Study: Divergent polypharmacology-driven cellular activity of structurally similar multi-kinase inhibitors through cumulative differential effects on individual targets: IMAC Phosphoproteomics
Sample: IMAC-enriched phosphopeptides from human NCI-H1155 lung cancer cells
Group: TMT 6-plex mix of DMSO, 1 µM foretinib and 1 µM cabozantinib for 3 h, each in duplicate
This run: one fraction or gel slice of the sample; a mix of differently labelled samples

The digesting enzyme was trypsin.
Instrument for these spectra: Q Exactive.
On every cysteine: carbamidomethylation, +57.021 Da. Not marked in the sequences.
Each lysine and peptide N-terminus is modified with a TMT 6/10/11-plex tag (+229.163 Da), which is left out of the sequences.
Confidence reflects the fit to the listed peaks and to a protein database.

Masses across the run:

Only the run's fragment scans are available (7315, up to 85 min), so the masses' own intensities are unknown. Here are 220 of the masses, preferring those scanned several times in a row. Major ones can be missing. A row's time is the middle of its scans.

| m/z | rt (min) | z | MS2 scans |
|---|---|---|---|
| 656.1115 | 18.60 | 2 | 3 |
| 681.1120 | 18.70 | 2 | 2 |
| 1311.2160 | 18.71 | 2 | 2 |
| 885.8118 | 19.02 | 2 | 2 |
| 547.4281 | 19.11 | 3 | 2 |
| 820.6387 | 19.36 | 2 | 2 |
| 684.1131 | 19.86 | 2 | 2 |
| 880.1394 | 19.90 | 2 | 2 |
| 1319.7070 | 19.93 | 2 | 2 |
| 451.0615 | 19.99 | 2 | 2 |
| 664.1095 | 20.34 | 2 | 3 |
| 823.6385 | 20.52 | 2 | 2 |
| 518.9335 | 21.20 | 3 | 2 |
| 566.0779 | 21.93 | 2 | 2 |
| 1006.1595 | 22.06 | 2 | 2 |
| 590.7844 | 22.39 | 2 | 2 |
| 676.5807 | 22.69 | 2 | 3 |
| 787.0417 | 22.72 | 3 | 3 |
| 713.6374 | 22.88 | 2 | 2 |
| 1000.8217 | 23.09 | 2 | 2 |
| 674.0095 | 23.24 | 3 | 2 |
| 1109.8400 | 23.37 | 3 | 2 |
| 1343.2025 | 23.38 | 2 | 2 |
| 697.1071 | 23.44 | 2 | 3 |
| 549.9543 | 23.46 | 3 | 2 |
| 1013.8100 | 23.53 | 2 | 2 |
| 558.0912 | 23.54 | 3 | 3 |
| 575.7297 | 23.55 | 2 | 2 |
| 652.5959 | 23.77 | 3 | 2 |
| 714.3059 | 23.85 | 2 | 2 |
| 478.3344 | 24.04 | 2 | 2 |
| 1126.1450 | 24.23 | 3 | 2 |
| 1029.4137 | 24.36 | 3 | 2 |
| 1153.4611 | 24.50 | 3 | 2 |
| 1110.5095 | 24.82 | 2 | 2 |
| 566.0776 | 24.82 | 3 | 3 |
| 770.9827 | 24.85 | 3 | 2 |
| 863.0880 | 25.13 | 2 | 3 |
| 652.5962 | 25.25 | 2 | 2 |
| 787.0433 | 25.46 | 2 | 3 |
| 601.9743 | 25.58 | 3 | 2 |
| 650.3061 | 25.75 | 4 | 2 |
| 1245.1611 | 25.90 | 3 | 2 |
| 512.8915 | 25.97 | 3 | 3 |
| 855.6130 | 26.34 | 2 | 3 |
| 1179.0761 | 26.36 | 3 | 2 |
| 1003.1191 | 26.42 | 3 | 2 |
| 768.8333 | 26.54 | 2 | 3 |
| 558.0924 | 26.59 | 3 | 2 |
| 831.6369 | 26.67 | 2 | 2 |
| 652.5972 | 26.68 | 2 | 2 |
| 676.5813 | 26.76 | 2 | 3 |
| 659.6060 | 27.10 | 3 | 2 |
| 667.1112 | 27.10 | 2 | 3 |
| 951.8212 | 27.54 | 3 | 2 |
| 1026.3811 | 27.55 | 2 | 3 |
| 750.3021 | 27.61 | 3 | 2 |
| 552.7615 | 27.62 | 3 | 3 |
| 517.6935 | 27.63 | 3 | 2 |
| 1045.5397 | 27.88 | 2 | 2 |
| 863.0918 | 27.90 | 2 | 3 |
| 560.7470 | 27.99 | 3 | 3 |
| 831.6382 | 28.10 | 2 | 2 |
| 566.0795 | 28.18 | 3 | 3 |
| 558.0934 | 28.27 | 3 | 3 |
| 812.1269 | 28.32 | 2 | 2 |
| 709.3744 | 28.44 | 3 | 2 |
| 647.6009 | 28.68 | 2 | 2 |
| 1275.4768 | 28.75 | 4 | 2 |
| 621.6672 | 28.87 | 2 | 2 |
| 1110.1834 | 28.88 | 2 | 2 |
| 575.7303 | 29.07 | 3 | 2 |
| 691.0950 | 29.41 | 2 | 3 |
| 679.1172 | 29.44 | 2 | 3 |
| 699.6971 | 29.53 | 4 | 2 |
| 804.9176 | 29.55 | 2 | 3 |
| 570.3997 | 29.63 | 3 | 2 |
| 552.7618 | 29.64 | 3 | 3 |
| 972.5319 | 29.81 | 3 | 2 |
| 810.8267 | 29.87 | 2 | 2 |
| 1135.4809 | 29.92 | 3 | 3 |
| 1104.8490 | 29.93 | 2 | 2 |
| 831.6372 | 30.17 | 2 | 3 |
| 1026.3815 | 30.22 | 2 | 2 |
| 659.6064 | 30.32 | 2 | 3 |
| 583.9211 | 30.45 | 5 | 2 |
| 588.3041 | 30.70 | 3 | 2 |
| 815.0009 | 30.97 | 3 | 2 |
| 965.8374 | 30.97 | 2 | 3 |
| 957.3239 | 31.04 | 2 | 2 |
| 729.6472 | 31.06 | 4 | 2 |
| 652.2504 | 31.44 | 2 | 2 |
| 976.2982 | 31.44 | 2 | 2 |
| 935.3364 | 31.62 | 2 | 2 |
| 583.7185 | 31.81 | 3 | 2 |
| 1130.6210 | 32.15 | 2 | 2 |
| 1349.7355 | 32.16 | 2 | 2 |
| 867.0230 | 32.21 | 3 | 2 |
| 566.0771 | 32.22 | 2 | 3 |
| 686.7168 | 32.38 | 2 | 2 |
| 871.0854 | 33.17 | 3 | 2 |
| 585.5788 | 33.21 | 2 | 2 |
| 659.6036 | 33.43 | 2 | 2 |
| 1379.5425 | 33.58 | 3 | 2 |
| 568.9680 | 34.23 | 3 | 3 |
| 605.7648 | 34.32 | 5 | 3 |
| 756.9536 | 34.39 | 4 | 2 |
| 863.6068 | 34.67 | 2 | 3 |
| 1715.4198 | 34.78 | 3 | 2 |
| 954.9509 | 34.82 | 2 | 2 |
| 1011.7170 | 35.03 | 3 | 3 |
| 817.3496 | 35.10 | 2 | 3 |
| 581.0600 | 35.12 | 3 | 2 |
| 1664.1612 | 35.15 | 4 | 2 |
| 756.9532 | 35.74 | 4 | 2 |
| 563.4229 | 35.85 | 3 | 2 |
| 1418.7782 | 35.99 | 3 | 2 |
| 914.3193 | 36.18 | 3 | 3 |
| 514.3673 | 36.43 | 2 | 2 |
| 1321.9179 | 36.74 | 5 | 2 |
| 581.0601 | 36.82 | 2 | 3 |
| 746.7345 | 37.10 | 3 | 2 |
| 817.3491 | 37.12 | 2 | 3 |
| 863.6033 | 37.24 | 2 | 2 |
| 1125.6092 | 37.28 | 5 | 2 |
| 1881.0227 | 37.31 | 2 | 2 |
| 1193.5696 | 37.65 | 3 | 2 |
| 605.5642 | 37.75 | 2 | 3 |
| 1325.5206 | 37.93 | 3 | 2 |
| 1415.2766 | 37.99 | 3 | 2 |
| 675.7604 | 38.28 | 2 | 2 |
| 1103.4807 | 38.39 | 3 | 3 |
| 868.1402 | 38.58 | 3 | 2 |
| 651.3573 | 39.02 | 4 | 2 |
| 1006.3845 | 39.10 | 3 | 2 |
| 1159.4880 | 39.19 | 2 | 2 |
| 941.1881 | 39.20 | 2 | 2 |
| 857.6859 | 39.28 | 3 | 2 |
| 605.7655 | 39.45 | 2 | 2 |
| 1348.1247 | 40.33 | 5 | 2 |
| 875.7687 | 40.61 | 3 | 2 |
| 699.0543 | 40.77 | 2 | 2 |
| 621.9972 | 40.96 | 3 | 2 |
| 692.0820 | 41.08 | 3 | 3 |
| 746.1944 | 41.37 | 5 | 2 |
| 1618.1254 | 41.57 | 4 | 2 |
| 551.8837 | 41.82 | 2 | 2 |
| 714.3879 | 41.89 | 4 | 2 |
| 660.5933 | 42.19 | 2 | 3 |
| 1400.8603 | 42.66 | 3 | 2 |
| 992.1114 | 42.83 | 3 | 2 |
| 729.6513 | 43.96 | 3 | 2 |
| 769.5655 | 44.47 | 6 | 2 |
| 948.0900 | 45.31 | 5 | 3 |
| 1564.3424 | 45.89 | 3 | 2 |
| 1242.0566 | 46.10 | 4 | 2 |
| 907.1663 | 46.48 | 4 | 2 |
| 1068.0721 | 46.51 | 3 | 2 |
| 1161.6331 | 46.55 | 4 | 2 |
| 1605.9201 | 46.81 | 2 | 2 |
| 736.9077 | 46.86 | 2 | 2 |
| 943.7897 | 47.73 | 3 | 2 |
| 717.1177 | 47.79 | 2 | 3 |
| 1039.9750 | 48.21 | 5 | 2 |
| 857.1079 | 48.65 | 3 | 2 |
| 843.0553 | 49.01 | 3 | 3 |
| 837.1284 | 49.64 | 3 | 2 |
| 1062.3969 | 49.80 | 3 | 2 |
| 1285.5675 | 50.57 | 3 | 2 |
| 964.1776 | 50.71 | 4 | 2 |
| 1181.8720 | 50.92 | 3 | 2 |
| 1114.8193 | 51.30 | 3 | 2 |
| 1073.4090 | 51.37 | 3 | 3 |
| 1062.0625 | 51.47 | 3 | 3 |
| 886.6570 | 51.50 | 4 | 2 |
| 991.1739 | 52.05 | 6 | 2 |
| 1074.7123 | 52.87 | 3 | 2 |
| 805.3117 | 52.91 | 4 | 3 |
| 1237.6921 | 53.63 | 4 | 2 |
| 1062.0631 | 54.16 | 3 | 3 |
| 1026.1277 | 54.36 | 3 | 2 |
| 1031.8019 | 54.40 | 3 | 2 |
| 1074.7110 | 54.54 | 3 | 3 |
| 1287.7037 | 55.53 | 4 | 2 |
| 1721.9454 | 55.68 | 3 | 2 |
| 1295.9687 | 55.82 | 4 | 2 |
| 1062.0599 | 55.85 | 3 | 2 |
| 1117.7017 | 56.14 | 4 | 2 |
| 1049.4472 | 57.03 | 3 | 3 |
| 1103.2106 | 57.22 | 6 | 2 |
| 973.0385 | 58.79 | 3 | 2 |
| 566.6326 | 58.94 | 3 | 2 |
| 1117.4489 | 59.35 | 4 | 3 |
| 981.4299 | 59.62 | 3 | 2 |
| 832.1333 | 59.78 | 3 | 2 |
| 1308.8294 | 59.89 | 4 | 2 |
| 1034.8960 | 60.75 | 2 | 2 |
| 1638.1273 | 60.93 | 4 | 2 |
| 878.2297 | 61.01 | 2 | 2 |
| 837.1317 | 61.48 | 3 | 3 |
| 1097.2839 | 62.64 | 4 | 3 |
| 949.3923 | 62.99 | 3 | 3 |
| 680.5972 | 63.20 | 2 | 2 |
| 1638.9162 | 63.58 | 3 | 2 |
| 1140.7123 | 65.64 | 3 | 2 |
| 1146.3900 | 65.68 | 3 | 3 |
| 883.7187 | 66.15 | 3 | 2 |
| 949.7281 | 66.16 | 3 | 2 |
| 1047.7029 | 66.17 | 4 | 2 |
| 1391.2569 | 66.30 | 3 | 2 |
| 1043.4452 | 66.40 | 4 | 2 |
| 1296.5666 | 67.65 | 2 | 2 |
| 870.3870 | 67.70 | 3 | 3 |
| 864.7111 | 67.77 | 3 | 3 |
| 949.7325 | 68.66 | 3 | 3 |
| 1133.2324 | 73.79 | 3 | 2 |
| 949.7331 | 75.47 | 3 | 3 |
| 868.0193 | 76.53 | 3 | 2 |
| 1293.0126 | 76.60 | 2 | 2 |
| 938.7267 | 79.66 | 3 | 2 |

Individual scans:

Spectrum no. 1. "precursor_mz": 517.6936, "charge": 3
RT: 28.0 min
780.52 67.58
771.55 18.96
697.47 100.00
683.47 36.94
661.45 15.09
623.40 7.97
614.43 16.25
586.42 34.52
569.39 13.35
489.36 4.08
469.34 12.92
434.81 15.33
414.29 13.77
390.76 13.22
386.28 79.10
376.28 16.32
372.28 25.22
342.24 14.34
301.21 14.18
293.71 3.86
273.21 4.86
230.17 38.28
Possible sequences:
1. ALKPPPIK, probability 99%
Source protein: X-ray repair cross-complementing protein 6 (XRCC6, P12956)
Fragment assignments: 230.17 [whole tag]; 273.21 [a1]; 293.71 [y3^2]; 301.21 [b1]; 342.24 [y4^2]; 376.28 [y1]; 386.28 [b3^2]; 390.76 [y5^2]; 414.29 [b2]; 434.81 [b4^2]; 489.36 [y2]; 569.39 [y6^2]; 586.42 [y3]; 683.47 [y4]; 771.55 [b3]; 780.52 [y5]

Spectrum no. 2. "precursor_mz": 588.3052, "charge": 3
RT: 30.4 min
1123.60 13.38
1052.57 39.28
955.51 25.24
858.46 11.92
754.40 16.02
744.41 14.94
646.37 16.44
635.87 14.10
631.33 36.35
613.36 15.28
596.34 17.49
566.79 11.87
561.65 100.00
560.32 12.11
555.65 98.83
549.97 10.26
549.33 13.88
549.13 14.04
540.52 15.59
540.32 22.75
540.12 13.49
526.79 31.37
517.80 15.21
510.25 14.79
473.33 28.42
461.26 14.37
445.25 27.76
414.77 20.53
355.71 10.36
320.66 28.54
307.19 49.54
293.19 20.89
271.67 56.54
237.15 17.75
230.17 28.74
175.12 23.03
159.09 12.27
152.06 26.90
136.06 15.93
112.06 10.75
Possible sequences:
1. SRS(+79.97)APPNLWAAQR, probability 90%
2. S(+79.97)RSAPPNLWAAQR, probability 10%
Source protein: Bcl2-associated agonist of cell death (BAD, Q92934)
Fragment assignments (first sequence): 159.09 [imm. W]; 175.12 [y1]; 230.17 [whole tag]; 237.15 [b2^2]; 271.67 [b3-H3PO4^2]; 307.19 [b4-H3PO4^2]; 320.66 [b3^2]; 355.71 [b5-H3PO4^2]; 445.25 [y4]; 461.26 [b7-H3PO4^2]; 510.25 [b7^2]; 517.80 [b8-H3PO4^2]; 526.79 [y9^2]; 555.65 [precursor-H3PO4^3]; 566.79 [b8^2]; 613.36 [b4-H3PO4]; 631.33 [y5]; 646.37 [b10-H3PO4^2]; 744.41 [y6]; 858.46 [y7]; 955.51 [y8]; 1052.57 [y9]; 1123.60 [y10]

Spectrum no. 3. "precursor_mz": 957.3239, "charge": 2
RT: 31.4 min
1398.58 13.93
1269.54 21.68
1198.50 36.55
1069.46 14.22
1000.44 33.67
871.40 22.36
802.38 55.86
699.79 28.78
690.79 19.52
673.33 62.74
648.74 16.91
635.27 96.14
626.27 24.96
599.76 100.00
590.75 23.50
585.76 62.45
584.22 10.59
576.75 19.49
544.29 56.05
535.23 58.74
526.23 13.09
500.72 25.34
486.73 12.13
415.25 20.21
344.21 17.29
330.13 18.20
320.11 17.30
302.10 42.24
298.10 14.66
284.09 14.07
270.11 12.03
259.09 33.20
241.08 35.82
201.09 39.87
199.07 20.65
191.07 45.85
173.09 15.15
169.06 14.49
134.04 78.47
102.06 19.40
Possible sequences:
1. NAEEES(+79.97)ES(+79.97)EAEEGD, probability 99%
Source protein: eIF5-mimic protein 2 (BZW1, Q7L1Q6)
Fragment assignments: 102.06 [imm. E]; 134.04 [y1]; 191.07 [y2]; 302.10 [y3-H2O]; 320.11 [y3]; 330.13 [internal AEE]; 344.21 [b1]; 415.25 [b2]; 544.29 [b3]; 673.33 [b4]; 802.38 [b5]; 871.40 [b6-H3PO4]; 1000.44 [b7-H3PO4]

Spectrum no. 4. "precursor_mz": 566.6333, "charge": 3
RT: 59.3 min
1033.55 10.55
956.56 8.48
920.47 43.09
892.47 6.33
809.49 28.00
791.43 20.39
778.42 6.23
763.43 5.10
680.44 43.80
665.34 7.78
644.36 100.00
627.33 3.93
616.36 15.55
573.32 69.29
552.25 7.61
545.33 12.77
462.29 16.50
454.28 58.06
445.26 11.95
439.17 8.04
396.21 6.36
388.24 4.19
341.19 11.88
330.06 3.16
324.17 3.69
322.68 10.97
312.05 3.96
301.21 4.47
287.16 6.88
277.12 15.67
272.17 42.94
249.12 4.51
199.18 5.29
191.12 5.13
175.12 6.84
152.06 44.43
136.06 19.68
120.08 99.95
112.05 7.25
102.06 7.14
Possible sequences:
1. ASGQAFELILS(+79.97)PR, probability 99%
Source protein: Stathmin (STMN1, P16949)
Fragment assignments: 102.06 [imm. E]; 120.08 [imm. F]; 175.12 [y1]; 249.12 [internal FE-CO]; 272.17 [y2]; 277.12 [internal FE]; 301.21 [b1]; 324.17 [y5-H2O^2]; 341.19 [y3-H3PO4]; 388.24 [b2]; 439.17 [y3]; 445.26 [b3]; 454.28 [y4-H3PO4]; 545.33 [a4]; 552.25 [y4]; 573.32 [b4]; 616.36 [a5]; 627.33 [b5-NH3]; 644.36 [b5]; 665.34 [y5]; 680.44 [y6-H3PO4]; 763.43 [a6]; 778.42 [y6]; 791.43 [b6]; 809.49 [y7-H3PO4]; 892.47 [a7]; 920.47 [b7]; 956.56 [y8-H3PO4]; 1033.55 [b8]

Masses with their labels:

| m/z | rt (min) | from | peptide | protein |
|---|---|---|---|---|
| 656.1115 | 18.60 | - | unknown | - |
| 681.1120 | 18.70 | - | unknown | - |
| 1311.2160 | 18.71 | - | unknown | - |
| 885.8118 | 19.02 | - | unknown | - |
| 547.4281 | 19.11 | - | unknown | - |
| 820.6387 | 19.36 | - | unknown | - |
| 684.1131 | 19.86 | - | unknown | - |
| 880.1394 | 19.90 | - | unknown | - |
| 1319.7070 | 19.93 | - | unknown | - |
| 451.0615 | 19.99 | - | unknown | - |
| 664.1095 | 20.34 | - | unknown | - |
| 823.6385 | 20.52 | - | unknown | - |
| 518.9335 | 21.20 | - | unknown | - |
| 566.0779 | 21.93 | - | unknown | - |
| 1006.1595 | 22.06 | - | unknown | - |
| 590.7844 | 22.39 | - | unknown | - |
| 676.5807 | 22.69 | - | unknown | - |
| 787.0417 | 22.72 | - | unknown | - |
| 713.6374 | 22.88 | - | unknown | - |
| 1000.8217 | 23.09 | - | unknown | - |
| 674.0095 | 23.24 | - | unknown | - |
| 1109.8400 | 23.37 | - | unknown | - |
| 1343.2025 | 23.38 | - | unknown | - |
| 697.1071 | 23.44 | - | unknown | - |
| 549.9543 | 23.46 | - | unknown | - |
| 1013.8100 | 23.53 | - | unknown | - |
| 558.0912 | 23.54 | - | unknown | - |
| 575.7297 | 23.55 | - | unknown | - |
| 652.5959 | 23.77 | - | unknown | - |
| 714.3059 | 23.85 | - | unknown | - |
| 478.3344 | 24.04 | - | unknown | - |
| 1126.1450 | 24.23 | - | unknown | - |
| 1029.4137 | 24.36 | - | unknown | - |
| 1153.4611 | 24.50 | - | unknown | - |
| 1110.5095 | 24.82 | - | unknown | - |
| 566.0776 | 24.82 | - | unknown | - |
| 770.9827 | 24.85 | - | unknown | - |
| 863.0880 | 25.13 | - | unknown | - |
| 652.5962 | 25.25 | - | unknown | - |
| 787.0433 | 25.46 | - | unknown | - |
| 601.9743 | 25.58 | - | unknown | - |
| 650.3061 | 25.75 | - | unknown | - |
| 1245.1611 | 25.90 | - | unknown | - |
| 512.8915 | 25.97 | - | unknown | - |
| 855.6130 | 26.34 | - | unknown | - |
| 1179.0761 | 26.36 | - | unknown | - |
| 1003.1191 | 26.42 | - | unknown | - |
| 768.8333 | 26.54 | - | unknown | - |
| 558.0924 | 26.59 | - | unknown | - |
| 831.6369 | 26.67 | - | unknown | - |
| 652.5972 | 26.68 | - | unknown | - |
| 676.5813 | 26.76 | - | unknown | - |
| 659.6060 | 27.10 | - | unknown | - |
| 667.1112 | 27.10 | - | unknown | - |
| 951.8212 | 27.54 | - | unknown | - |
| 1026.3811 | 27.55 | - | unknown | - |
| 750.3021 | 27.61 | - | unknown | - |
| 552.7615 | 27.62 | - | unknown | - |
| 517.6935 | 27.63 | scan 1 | ALKPPPIK | XRCC6 |
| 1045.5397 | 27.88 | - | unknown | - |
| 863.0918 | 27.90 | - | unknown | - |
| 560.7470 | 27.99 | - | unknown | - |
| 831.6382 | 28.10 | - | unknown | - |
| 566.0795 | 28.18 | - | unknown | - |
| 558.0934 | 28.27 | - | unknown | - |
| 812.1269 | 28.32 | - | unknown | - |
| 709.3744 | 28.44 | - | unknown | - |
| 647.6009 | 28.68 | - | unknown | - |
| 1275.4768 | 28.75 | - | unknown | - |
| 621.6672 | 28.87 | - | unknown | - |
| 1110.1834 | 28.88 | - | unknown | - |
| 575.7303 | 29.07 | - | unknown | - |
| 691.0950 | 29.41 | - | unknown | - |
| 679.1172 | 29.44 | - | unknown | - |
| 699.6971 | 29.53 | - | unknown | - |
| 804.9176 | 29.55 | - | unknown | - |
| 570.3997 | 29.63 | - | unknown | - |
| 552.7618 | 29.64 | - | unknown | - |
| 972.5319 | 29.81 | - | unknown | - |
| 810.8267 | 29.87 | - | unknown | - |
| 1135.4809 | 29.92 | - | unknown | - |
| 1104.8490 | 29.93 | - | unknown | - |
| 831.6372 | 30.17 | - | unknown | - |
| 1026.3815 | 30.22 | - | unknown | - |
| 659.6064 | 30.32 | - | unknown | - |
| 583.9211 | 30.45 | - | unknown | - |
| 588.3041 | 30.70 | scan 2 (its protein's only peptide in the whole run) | SRS(+79.97)APPNLWAAQR (site uncertain) | BAD (rests on one peptide) |
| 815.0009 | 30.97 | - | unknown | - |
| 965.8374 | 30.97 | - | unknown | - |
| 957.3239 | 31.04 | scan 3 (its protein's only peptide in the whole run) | NAEEES(+79.97)ES(+79.97)EAEEGD | BZW1 (rests on one peptide) |
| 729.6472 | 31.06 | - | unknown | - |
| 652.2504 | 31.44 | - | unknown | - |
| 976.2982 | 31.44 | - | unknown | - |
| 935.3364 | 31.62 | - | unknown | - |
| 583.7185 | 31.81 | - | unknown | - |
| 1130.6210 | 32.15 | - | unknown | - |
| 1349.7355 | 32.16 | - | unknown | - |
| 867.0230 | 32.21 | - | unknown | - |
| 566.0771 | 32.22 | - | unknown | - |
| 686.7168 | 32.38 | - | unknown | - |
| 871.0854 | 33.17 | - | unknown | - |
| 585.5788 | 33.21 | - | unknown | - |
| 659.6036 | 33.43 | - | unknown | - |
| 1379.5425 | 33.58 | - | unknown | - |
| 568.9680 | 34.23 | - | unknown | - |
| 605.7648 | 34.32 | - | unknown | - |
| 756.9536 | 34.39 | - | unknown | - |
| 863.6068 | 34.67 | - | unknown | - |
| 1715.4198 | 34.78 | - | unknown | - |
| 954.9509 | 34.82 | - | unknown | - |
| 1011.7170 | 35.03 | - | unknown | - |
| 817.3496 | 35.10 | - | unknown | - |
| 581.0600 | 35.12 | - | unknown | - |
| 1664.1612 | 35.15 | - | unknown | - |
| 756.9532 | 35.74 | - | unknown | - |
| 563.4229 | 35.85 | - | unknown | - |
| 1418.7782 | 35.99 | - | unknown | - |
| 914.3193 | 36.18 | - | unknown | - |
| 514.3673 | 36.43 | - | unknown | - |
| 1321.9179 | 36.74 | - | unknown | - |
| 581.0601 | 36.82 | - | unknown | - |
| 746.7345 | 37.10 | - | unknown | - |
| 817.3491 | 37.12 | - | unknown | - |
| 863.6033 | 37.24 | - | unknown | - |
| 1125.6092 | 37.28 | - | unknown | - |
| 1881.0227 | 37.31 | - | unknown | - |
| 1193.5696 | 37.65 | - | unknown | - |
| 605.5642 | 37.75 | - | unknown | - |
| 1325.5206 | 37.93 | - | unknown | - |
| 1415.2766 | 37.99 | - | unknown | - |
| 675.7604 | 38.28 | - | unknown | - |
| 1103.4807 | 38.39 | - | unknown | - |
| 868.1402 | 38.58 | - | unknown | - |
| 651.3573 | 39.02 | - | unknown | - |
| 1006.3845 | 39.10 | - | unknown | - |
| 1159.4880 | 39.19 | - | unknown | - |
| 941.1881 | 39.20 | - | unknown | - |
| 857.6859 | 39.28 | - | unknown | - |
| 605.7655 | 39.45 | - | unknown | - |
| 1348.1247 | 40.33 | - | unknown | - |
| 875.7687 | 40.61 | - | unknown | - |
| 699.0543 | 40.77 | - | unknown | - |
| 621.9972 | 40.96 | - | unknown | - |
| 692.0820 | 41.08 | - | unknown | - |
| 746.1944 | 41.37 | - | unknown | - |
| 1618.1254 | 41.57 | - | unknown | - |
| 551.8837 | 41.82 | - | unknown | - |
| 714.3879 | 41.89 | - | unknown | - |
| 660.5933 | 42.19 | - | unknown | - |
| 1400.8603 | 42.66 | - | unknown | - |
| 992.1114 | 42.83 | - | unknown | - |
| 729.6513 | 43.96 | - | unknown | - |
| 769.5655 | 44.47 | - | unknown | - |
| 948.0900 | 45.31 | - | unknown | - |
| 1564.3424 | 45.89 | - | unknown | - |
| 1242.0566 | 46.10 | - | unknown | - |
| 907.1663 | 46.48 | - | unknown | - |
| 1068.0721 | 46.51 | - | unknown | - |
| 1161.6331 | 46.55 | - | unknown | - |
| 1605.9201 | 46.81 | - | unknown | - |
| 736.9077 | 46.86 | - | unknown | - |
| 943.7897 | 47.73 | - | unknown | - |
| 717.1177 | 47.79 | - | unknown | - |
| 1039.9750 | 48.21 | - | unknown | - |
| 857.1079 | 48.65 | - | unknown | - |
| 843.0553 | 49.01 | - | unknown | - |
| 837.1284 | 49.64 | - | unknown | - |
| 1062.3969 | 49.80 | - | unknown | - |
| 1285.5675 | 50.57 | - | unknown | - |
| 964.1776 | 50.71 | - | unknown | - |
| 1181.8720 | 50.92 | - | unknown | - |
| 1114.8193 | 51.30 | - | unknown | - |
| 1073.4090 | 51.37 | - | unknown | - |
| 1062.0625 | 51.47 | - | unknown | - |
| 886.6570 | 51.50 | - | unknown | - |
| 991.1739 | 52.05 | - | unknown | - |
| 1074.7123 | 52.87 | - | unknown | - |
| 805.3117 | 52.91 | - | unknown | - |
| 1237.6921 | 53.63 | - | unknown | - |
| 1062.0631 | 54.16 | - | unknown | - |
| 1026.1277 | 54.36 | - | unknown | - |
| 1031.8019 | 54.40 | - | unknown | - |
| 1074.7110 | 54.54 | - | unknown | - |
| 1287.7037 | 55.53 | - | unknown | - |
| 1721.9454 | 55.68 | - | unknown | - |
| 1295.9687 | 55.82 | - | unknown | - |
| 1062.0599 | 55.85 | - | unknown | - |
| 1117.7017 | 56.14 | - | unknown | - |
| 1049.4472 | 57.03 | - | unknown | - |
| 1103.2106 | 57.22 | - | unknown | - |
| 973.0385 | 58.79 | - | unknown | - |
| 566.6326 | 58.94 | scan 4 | ASGQAFELILS(+79.97)PR | STMN1 |
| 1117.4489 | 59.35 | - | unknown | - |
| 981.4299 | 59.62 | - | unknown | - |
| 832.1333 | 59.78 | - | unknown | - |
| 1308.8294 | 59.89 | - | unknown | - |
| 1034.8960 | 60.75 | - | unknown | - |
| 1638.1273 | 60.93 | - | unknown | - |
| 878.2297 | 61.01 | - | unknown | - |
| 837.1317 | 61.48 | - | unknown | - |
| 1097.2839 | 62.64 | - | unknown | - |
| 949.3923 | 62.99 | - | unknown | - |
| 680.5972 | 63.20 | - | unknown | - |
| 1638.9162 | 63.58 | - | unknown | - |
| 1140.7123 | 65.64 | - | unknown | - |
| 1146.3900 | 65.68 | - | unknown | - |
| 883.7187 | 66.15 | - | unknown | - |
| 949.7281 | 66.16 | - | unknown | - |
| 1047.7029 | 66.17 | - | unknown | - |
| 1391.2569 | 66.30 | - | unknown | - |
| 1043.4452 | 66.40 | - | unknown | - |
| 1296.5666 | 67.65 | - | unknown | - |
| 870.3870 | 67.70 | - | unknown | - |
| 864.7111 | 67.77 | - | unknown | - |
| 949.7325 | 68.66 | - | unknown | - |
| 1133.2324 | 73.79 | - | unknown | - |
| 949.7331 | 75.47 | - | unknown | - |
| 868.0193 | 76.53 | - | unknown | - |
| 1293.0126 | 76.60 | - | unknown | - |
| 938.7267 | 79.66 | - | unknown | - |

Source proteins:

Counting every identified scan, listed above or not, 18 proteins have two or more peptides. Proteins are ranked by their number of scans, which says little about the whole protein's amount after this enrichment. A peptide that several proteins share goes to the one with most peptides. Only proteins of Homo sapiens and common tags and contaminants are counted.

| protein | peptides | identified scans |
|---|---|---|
| Actin, cytoplasmic 1 (ACTB, P60709) (or a close relative) | 5 | 5 |
| Nuclear ubiquitous casein and cyclin-dependent kinase substrate 1 (NUCKS1, Q9H1E3) | 4 | 4 |
| X-ray repair cross-complementing protein 6 (XRCC6, P12956) | 3 | 4 |
| Stathmin (STMN1, P16949) | 2 | 4 |
| Eukaryotic translation initiation factor 3 subunit A (EIF3A, Q14152) | 3 | 3 |
| Heat shock cognate 71 kDa protein (HSPA8, P11142) | 3 | 3 |
| Nucleosome assembly protein 1-like 1 (NAP1L1, P55209) | 2 | 3 |
| Prothymosin alpha (PTMA, P06454) | 2 | 3 |
| Serine/arginine repetitive matrix protein 1 (SRRM1, Q8IYB3) | 2 | 2 |
| Chromatin accessibility complex protein 1 (CHRAC1, Q9NRG0) | 2 | 2 |
| Heterogeneous nuclear ribonucleoprotein D0 (HNRNPD, Q14103) | 2 | 2 |
| Heat shock protein HSP 90-beta (HSP90AB1, P08238) | 2 | 2 |
| Probable RNA-binding protein EIF1AD (EIF1AD, Q8N9N8) | 2 | 2 |
| Thymosin beta-4 (TMSB4X, P62328) | 2 | 2 |
| Probable ATP-dependent RNA helicase DDX17 (DDX17, Q92841) | 2 | 2 |
| U5 small nuclear ribonucleoprotein 200 kDa helicase (SNRNP200, O75643) | 2 | 2 |
| Small ribosomal subunit protein eS8 (RPS8, P62241) | 2 | 2 |
| Splicing factor C9orf78 (C9orf78, Q9NZ63) | 2 | 2 |